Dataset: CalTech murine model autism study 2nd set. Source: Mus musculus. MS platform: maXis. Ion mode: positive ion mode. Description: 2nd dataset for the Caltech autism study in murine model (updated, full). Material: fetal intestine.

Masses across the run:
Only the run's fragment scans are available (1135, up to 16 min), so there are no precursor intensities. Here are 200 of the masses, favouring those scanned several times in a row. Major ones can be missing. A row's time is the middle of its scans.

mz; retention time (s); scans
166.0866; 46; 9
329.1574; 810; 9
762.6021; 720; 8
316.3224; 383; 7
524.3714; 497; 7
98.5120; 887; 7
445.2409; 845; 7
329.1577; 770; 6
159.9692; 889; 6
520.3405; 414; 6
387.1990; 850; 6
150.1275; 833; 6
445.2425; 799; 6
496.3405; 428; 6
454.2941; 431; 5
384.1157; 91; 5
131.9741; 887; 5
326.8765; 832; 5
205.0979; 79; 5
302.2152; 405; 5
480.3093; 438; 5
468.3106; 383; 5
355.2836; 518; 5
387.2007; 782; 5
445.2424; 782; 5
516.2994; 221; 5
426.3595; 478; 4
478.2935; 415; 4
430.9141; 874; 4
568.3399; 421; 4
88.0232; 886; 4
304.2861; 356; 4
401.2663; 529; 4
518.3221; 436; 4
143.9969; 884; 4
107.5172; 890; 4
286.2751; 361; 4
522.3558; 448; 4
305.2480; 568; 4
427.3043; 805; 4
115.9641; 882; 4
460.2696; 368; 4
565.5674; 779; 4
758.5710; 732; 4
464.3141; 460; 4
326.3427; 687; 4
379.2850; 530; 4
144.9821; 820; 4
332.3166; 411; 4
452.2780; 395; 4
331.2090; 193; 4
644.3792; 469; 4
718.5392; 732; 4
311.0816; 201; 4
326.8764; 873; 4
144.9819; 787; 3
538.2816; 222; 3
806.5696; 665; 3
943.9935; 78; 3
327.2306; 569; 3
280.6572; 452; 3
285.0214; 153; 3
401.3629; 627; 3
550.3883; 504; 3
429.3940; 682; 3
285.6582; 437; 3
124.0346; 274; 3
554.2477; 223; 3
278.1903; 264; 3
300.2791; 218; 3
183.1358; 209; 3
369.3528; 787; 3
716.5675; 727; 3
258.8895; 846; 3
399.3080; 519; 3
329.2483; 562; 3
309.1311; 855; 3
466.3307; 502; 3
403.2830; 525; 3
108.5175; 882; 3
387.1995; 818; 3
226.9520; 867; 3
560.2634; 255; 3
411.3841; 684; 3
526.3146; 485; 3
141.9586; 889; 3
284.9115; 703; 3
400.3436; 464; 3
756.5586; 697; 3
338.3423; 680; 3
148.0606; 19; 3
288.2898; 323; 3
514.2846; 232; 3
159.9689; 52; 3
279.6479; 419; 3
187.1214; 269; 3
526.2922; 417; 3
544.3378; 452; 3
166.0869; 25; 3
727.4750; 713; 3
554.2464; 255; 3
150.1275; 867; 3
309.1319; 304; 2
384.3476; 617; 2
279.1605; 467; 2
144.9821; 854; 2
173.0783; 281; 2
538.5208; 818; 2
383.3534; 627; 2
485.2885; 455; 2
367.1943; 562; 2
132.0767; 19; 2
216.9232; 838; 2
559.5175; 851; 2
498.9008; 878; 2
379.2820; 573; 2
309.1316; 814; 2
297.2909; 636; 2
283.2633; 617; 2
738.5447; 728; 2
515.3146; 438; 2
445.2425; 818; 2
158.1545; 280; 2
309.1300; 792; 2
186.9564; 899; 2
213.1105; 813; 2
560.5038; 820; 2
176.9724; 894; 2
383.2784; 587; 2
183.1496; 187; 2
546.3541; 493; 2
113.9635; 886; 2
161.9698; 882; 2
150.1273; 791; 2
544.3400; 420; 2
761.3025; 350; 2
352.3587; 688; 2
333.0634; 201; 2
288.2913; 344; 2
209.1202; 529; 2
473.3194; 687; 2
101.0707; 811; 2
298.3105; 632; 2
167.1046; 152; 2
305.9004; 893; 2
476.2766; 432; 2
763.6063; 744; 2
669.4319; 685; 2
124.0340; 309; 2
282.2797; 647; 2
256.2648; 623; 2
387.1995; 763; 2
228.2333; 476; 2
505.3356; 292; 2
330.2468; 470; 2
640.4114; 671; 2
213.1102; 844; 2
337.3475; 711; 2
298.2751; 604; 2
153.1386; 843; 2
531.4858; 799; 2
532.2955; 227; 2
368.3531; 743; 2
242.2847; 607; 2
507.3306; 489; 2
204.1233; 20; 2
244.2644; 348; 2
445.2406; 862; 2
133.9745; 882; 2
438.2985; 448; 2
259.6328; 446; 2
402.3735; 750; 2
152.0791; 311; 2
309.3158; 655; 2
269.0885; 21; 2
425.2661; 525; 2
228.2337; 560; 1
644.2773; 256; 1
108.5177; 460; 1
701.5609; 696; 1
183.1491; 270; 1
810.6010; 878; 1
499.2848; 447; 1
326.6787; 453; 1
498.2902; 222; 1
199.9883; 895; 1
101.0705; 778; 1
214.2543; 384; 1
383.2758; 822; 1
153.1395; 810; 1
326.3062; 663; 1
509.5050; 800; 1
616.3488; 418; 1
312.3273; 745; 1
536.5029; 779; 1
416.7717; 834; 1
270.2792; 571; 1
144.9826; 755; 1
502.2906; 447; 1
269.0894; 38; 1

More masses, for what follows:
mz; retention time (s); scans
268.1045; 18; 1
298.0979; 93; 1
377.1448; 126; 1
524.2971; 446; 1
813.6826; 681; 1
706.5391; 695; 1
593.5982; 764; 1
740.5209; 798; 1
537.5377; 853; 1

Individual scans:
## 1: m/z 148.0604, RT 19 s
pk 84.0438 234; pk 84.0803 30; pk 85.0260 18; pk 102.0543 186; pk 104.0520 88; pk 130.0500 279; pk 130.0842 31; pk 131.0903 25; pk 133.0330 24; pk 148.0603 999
glutamic acid, NC(CCC(=O)O)C(=O)O; C5H9NO4, [M+H]+. No standard was run. Confidence 0.95. Class: Carboxylic acids and derivatives.
Possible structures for C5H9NO4 [M+H]+ (probability): glutamic acid, NC(CCC(=O)O)C(=O)O (0.95); none of these (0.05)
Peak assignments: 148.0603 precursor; 130.0500 C5H8NO3+ (loss of H2O); 102.0543 C4H8NO2+ (loss of CH2O2); 84.0438 C4H6NO+ (loss of CH2O2 + H2O)

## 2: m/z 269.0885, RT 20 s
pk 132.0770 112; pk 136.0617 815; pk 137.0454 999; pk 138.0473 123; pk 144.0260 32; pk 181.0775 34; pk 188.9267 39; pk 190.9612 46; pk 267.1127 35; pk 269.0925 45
Likely Inosine, O=c1nc[nH]c2c1ncn2C1OC(CO)C(O)C1O (C10H12N4O5, [M+H]+). Confidence 0.87. Class: Purine nucleosides.
Possible structures for C10H12N4O5 [M+H]+ (probability): Inosine, O=c1nc[nH]c2c1ncn2C1OC(CO)C(O)C1O (0.87); none of these (0.13)
Peak assignments: 137.0454 C5H5N4O+ (loss of C5H8O4); 136.0617 C4H10NO4+ (loss of C6H3N3O); 132.0770 C4H10N3O2+ (loss of C6H3NO3)

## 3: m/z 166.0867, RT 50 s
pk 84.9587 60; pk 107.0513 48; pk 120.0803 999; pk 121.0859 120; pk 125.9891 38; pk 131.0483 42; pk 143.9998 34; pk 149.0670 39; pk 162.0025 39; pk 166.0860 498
Likely Phenylalanine, NC(Cc1ccccc1)C(=O)O (C9H11NO2, [M+H]+). Confidence 0.88. Class: Carboxylic acids and derivatives.
Possible structures for C9H11NO2 [M+H]+ (probability): Phenylalanine, NC(Cc1ccccc1)C(=O)O (0.88); none of these (0.12)
Peak assignments: 166.0860 precursor; 131.0483 C9H7O+ (loss of H2O + NH3); 120.0803 C8H10N+ phenylalanine immonium

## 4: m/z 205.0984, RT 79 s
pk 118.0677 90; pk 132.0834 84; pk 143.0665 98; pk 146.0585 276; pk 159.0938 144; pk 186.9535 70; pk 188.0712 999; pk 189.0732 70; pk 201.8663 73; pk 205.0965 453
Tryptophan, C11H12N2O2, [M+H]+, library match (level 2). SMILES NC(Cc1c[nH]c2ccccc12)C(=O)O The spectrum does not separate it from O=C(O)CNCc1c[nH]c2ccccc12. Compound class: Organoheterocyclic compounds / Indoles and derivatives.
Peak assignments: 205.0965 precursor; 188.0712 C11H10NO2+ (loss of NH3)

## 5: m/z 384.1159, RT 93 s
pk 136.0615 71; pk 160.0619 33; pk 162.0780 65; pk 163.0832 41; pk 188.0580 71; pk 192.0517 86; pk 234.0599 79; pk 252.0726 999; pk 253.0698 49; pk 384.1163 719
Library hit: S-N6-succinyladenosine; C14H17N5O8; [M+H]+; O=C(O)CC(Nc1ncnc2c1ncn2C1OC(CO)C(O)C1O)C(=O)O. Class: Nucleosides, nucleotides, and analogues > Purine nucleosides.
Peak assignments: 384.1163 precursor; 252.0726 C9H10N5O4+ (loss of C5H8O4); 188.0580 C8H6N5O+ (loss of C6H12O7); 163.0832 C4H11N4O3+; 162.0780 C7H8N5+

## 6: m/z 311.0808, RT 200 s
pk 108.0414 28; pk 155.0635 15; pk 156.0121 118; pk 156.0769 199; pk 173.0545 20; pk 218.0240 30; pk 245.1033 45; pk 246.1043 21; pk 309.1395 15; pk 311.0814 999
Likely Sulfadimethoxine, COc1cc(NS(=O)(=O)c2ccc(N)cc2)nc(OC)n1 or a close isomer (C12H14N4O4S, [M+H]+). Confidence 0.80. Class: Benzene and substituted derivatives. A better scan would help confirm this.
Possible structures for C12H14N4O4S [M+H]+ (probability): Sulfadimethoxine, COc1cc(NS(=O)(=O)c2ccc(N)cc2)nc(OC)n1 (0.27); Sulfadoxine, COc1ncnc(NS(=O)(=O)c2ccc(N)cc2)c1OC (0.20); sulphamoprine, COc1cc(OC)nc(NS(=O)(=O)c2ccc(N)cc2)n1 (0.03); none of these (0.50)
Peak assignments: 311.0814 precursor; 245.1033 C12H13N4O2+ (loss of H2O2S); 218.0240 C6H8N3O4S+ (loss of C6H7N); 156.0769 C6H10N3O2+ (loss of C6H5NO2S); 156.0121 C6H6NO2S+ (loss of C6H9N3O2); 155.0635 C7H11N2S+ (loss of C5H4N2O4)

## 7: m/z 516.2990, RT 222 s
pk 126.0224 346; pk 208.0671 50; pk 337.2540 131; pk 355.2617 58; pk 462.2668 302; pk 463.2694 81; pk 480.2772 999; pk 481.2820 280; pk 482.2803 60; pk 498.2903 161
[M+H]+ of C26H45NO7S. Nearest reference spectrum taurohyocholic acid, CC(CCC(=O)NCCS(=O)(=O)O)C1CCC2C3C(O)C(O)C4CC(O)CCC4(C)C3CCC12C; the fit is partial, so an isomer is as likely. (Lipids and lipid-like molecules / Steroids and steroid derivatives).
Peak assignments: 498.2903 C26H44NO6S+ (loss of H2O); 480.2772 C26H42NO5S+ (loss of 2 H2O); 462.2668 C26H40NO4S+ (loss of 3 H2O); 355.2617 C24H35O2+; 126.0224 C2H8NO3S+

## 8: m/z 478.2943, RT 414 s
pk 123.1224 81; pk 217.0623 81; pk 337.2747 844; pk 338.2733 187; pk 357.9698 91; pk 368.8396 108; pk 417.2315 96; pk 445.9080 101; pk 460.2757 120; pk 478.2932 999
Fragments are those of a lysophosphatidylethanolamine. Mass fits LPE 18:2, C23H44NO7P, as [M+H]+.
Peak assignments: 478.2932 precursor; 417.2315 C20H36NO6P+•; 337.2747 C21H37O3+ (loss of C2H8NO4P); 217.0623 C9H14O4P+

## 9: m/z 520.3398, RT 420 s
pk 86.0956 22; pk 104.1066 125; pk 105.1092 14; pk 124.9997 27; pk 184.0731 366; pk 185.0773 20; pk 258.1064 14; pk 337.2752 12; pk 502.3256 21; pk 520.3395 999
Level 3: LPC 18:2 | C26H50NO7P | [M+H]+.
Peak assignments: 520.3395 precursor; 184.0731 C5H15NO4P+; 124.9997 C2H6O4P+; 104.1066 C5H14NO+; 86.0956 C5H12N+

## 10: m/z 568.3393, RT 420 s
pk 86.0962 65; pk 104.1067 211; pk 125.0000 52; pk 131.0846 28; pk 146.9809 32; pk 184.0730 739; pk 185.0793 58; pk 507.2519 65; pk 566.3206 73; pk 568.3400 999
Probably LPC 22:6, C30H50NO7P, as [M+H]+. Confidence 0.83.
Peak assignments: 568.3400 precursor; 184.0730 C5H15NO4P+; 125.0000 C2H6O4P+; 104.1067 C5H14NO+; 86.0962 C5H12N+

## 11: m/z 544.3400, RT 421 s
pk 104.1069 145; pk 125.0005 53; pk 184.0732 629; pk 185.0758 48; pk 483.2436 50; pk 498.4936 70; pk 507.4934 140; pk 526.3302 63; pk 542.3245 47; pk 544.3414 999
Lipid: LPC 20:4 (C28H50NO7P, [M+H]+).
Peak assignments: 544.3414 precursor; 526.3302 C28H49NO6P+ (loss of H2O); 184.0732 C5H15NO4P+; 125.0005 C2H6O4P+; 104.1069 C5H14NO+

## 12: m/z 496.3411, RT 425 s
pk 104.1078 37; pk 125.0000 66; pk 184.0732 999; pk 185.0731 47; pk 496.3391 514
Lipid: LPC 16:0 (C24H50NO7P, [M+H]+).
Peak assignments: 496.3391 precursor; 184.0732 C5H15NO4P+; 125.0000 C2H6O4P+

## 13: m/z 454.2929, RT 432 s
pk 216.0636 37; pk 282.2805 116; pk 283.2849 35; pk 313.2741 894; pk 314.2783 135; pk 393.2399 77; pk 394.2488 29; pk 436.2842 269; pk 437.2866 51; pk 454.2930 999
LPE 16:0, C21H44NO7P, [M+H]+; lysophosphatidylethanolamine by its class-specific fragments.
Peak assignments: 454.2930 precursor; 436.2842 C21H43NO6P+ (loss of H2O); 393.2399 C19H38O6P+ (loss of C2H7NO); 313.2741 C19H37O3+ (loss of C2H8NO4P); 282.2805 C18H36NO+ (loss of C3H9O6P); 216.0636 C5H15NO6P+

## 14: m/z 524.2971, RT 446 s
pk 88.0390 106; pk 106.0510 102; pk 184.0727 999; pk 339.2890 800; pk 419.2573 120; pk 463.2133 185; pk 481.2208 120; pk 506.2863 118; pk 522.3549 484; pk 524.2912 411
Probably LPS 18:1, C24H46NO9P, as [M+H]+. Confidence 0.74.
Peak assignments: 506.2863 C24H45NO8P+ (loss of H2O); 419.2573 C21H40O6P+ (loss of C3H7NO3); 339.2890 C21H39O3+ (loss of C3H8NO6P); 184.0727 C5H15NO4P+; 106.0510 C3H8NO3+; 88.0390 C3H6NO2+

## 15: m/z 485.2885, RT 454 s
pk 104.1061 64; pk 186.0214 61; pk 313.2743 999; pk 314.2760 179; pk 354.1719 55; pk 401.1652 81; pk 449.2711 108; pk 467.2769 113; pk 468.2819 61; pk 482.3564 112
Probably LPG 16:0, C22H45O9P, as [M+H]+. Confidence 0.74.
Peak assignments: 467.2769 C22H44O8P+ (loss of H2O); 313.2743 C19H37O3+ (loss of C3H9O6P)

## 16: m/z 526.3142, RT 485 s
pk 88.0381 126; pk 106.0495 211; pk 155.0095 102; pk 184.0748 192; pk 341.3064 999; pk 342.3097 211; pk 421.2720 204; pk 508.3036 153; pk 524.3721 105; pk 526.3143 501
[M+H]+ of LPS 18:0, C24H48NO9P. Confidence 0.95.
Peak assignments: 526.3143 precursor; 508.3036 C24H47NO8P+ (loss of H2O); 421.2720 C21H42O6P+ (loss of C3H7NO3); 341.3064 C21H41O3+ (loss of C3H8NO6P); 155.0095 C3H8O5P+; 106.0495 C3H8NO3+

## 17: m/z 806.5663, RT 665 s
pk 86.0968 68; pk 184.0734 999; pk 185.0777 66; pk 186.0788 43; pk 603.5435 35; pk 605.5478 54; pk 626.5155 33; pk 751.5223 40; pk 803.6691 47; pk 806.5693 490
PC 38:6, C46H80NO8P, [M+H]+; phosphatidylcholine by its class-specific fragments.
Peak assignments: 806.5693 precursor; 184.0734 C5H15NO4P+; 86.0968 C5H12N+

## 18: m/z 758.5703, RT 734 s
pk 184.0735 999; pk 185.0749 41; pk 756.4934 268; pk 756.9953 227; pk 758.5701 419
PC 34:2, C42H80NO8P, [M+H]+; phosphatidylcholine by its class-specific fragments. Sum composition; the individual chains are not resolved.
Peak assignments: 758.5701 precursor; 184.0735 C5H15NO4P+

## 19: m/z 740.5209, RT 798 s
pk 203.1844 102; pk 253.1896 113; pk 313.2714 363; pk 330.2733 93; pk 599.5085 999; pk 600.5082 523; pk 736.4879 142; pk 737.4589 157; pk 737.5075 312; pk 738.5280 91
Lipid: PE 36:4 (C41H74NO8P, [M+H]+).
Peak assignments: 600.5082 C35H71NO4P+ (loss of C6H4O4); 599.5085 C39H67O4+ (loss of C2H8NO4P)

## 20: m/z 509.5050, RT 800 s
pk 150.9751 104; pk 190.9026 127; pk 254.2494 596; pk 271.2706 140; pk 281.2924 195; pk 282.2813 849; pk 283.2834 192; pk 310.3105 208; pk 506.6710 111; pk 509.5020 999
[M+H]+ of C32H64N2O2; a weak lead is N-[2-(tetradecanoylamino)ethyl]hexadecanamide, CCCCCCCCCCCCCCCC(=O)NCCNC(=O)CCCCCCCCCCCCC or something close to it. A better scan would help confirm this. Confidence 0.67.
Peak assignments: 509.5020 precursor; 310.3105 C20H40NO+ (loss of C12H25NO); 282.2813 C18H36NO+; 254.2494 C16H32NO+

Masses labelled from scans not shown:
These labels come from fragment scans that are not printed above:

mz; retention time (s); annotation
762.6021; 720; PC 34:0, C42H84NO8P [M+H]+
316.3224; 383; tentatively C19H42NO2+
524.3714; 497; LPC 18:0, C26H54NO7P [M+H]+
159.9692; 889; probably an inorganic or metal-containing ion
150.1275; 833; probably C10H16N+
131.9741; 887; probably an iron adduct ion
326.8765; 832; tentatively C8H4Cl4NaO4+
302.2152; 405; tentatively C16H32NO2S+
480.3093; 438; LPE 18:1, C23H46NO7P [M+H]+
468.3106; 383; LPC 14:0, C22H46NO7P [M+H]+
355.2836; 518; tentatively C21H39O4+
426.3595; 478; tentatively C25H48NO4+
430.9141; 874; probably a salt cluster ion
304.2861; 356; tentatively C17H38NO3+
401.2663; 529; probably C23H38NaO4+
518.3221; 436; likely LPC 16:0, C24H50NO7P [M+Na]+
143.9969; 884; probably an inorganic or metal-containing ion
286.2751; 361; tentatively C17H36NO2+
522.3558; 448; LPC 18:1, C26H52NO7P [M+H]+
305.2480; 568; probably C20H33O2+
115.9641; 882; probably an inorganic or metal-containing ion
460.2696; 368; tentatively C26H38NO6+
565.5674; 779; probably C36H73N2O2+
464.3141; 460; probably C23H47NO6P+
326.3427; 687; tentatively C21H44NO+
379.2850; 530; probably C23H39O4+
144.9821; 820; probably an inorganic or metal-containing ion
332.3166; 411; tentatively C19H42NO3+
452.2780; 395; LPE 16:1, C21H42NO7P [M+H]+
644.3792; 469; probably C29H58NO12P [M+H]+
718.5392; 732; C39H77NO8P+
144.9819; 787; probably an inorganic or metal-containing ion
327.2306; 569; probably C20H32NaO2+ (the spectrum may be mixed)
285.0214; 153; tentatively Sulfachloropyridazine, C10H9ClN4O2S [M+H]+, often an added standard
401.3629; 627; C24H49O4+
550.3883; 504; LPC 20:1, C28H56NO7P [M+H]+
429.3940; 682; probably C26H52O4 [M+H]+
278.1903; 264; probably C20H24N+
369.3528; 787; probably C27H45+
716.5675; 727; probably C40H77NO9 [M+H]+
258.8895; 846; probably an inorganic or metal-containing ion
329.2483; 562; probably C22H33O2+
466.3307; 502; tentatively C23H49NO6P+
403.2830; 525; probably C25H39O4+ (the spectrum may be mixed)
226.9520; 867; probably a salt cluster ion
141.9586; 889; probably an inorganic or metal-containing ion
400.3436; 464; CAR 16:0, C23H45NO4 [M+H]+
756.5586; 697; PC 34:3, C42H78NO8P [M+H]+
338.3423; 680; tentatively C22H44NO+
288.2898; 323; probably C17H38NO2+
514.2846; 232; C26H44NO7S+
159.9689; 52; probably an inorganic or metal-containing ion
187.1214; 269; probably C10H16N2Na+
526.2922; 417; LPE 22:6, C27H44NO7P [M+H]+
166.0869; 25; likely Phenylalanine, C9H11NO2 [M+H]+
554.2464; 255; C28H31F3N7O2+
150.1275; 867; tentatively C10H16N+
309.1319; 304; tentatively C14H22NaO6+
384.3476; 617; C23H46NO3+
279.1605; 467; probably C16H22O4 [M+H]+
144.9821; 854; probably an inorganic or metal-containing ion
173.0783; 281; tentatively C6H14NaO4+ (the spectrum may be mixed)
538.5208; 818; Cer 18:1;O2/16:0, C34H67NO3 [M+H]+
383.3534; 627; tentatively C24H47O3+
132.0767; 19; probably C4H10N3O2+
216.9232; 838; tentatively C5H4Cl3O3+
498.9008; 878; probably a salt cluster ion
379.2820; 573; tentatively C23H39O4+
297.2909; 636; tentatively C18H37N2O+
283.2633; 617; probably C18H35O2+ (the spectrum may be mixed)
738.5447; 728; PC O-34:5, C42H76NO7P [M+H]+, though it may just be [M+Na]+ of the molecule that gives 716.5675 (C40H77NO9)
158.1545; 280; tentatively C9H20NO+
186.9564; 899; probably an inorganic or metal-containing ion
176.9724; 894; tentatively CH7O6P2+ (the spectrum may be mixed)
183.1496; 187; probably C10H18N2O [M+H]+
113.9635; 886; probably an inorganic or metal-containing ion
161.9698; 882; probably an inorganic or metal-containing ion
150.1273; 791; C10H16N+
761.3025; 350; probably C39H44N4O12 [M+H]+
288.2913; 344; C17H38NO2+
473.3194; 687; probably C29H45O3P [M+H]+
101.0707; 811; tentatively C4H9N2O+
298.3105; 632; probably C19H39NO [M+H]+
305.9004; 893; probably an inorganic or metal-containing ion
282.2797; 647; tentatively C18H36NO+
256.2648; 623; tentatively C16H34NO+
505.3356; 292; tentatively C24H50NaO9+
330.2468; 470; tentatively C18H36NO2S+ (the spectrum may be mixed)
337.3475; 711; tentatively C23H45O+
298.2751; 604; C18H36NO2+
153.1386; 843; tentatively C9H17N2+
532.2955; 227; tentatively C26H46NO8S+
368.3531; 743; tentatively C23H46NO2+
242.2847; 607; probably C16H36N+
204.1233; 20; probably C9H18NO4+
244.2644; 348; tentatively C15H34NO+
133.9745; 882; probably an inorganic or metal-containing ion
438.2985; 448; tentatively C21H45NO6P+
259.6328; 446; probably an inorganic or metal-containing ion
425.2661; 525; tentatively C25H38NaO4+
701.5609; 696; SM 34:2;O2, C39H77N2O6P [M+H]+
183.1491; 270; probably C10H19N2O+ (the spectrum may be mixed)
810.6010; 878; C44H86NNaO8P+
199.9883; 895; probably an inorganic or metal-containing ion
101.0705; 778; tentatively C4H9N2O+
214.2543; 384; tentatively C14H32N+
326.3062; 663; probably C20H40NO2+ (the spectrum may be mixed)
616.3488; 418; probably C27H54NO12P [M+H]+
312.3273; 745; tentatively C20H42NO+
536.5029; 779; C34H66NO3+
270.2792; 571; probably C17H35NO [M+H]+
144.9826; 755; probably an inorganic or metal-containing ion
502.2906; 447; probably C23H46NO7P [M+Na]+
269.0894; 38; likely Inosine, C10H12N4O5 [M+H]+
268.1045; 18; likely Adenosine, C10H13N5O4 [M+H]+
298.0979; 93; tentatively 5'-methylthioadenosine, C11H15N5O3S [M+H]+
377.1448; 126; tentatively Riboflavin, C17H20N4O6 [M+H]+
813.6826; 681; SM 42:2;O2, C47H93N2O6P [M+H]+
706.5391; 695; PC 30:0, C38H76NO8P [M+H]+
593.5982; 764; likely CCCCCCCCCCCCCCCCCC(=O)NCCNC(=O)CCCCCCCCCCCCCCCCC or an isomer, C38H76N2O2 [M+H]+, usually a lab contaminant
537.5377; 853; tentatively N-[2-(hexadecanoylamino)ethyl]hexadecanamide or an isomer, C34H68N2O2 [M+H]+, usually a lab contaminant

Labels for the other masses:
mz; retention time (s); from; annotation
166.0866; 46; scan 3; likely Phenylalanine, C9H11NO2 [M+H]+
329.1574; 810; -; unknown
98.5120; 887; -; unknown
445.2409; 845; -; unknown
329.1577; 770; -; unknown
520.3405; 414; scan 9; LPC 18:2, C26H50NO7P [M+H]+
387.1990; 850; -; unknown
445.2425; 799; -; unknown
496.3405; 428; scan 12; LPC 16:0, C24H50NO7P [M+H]+
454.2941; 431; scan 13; LPE 16:0, C21H44NO7P [M+H]+
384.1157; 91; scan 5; putatively S-N6-succinyladenosine, C14H17N5O8 [M+H]+
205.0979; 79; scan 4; putatively Tryptophan or an isomer, C11H12N2O2 [M+H]+
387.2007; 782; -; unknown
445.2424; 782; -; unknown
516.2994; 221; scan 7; tentatively taurohyocholic acid or an isomer, C26H45NO7S [M+H]+
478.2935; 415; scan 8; LPE 18:2, C23H44NO7P [M+H]+
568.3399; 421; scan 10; likely LPC 22:6, C30H50NO7P [M+H]+
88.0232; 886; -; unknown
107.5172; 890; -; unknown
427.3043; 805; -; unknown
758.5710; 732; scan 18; PC 34:2, C42H80NO8P [M+H]+
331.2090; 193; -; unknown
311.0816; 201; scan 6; likely Sulfadimethoxine or an isomer, C12H14N4O4S [M+H]+, often an added standard
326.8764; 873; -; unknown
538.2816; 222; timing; probably [M+Na]+ of the molecule that gives 516.2994 (tentatively taurohyocholic acid or an isomer)
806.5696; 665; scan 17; PC 38:6, C46H80NO8P [M+H]+
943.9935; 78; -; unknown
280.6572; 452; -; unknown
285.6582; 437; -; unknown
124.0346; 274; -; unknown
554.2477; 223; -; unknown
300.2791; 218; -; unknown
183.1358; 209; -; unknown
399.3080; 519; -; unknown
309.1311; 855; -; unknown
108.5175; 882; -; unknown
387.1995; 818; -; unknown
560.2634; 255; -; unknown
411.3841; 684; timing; probably [M+H-H2O]+ of the molecule that gives 429.3940 (C26H52O4)
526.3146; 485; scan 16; LPS 18:0, C24H48NO9P [M+H]+
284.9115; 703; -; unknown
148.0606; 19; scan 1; glutamic acid, C5H9NO4 [M+H]+
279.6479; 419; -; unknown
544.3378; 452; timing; probably [M+Na]+ of the molecule that gives 522.3558 (LPC 18:1)
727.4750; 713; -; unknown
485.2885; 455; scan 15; likely LPG 16:0, C22H45O9P [M+H]+
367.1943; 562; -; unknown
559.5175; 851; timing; probably [M+Na]+ of the molecule that gives 537.5377 (tentatively N-[2-(hexadecanoylamino)ethyl]hexadecanamide or an isomer), usually a lab contaminant
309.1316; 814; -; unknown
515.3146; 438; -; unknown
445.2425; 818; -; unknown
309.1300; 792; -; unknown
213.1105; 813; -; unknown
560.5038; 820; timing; probably [M+Na]+ of the molecule that gives 538.5208 (Cer 18:1;O2/16:0)
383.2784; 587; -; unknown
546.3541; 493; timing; probably [M+Na]+ of the molecule that gives 524.3714 (LPC 18:0)
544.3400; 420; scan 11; LPC 20:4, C28H50NO7P [M+H]+
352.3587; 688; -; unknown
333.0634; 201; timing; probably [M+Na]+ of the molecule that gives 311.0816 (likely Sulfadimethoxine or an isomer), often an added standard
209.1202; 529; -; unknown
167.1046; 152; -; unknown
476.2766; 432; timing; probably [M+Na]+ of the molecule that gives 454.2941 (LPE 16:0)
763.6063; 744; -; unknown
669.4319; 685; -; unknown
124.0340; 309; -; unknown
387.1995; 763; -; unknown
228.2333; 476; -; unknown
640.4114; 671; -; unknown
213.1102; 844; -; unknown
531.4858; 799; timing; probably [M+Na]+ of the molecule that gives 509.5050 (C32H64N2O2), usually a lab contaminant
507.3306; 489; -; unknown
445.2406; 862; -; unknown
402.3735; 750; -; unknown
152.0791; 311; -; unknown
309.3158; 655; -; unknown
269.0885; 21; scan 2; likely Inosine, C10H12N4O5 [M+H]+
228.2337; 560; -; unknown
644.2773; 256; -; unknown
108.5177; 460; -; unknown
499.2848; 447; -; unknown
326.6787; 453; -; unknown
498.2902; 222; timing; probably [M+H-H2O]+ of the molecule that gives 516.2994 (tentatively taurohyocholic acid or an isomer)
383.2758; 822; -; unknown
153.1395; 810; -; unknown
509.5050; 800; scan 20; tentatively N-[2-(tetradecanoylamino)ethyl]hexadecanamide or an isomer, C32H64N2O2 [M+H]+, usually a lab contaminant
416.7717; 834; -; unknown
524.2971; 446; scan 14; likely LPS 18:1, C24H46NO9P [M+H]+
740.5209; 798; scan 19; PE 36:4, C41H74NO8P [M+H]+

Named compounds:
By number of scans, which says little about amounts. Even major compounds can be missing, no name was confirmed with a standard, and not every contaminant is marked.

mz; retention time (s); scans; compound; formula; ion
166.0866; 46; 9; likely Phenylalanine; C9H11NO2; [M+H]+
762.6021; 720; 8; PC 34:0; C42H84NO8P; [M+H]+
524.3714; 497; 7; LPC 18:0; C26H54NO7P; [M+H]+
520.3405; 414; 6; LPC 18:2; C26H50NO7P; [M+H]+
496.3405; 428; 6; LPC 16:0; C24H50NO7P; [M+H]+
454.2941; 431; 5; LPE 16:0; C21H44NO7P; [M+H]+
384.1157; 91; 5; putatively S-N6-succinyladenosine; C14H17N5O8; [M+H]+
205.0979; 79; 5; putatively Tryptophan or an isomer; C11H12N2O2; [M+H]+
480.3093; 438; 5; LPE 18:1; C23H46NO7P; [M+H]+
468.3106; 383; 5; LPC 14:0; C22H46NO7P; [M+H]+
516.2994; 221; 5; tentatively taurohyocholic acid or an isomer; C26H45NO7S; [M+H]+
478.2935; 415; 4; LPE 18:2; C23H44NO7P; [M+H]+
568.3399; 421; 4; likely LPC 22:6; C30H50NO7P; [M+H]+
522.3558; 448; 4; LPC 18:1; C26H52NO7P; [M+H]+
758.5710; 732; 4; PC 34:2; C42H80NO8P; [M+H]+
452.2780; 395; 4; LPE 16:1; C21H42NO7P; [M+H]+
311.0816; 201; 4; likely Sulfadimethoxine or an isomer, often an added standard; C12H14N4O4S; [M+H]+
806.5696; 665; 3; PC 38:6; C46H80NO8P; [M+H]+
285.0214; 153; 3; tentatively Sulfachloropyridazine, often an added standard; C10H9ClN4O2S; [M+H]+
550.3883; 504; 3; LPC 20:1; C28H56NO7P; [M+H]+
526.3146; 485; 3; LPS 18:0; C24H48NO9P; [M+H]+
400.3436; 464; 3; CAR 16:0; C23H45NO4; [M+H]+
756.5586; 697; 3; PC 34:3; C42H78NO8P; [M+H]+
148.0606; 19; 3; glutamic acid; C5H9NO4; [M+H]+
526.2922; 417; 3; LPE 22:6; C27H44NO7P; [M+H]+
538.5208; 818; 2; Cer 18:1;O2/16:0; C34H67NO3; [M+H]+
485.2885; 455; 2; likely LPG 16:0; C22H45O9P; [M+H]+
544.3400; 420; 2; LPC 20:4; C28H50NO7P; [M+H]+
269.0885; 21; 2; likely Inosine; C10H12N4O5; [M+H]+
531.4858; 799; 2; tentatively N-[2-(tetradecanoylamino)ethyl]hexadecanamide or an isomer, usually a lab contaminant; C32H64N2O2; probably [M+Na]+
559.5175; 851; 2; tentatively N-[2-(hexadecanoylamino)ethyl]hexadecanamide or an isomer, usually a lab contaminant; C34H68N2O2; probably [M+Na]+
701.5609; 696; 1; SM 34:2;O2; C39H77N2O6P; [M+H]+
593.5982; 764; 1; likely CCCCCCCCCCCCCCCCCC(=O)NCCNC(=O)CCCCCCCCCCCCCCCCC or an isomer, usually a lab contaminant; C38H76N2O2; [M+H]+
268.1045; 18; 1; likely Adenosine; C10H13N5O4; [M+H]+
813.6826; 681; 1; SM 42:2;O2; C47H93N2O6P; [M+H]+
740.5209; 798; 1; PE 36:4; C41H74NO8P; [M+H]+
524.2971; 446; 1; likely LPS 18:1; C24H46NO9P; [M+H]+
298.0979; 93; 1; tentatively 5'-methylthioadenosine; C11H15N5O3S; [M+H]+
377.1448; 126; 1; tentatively Riboflavin; C17H20N4O6; [M+H]+
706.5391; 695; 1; PC 30:0; C38H76NO8P; [M+H]+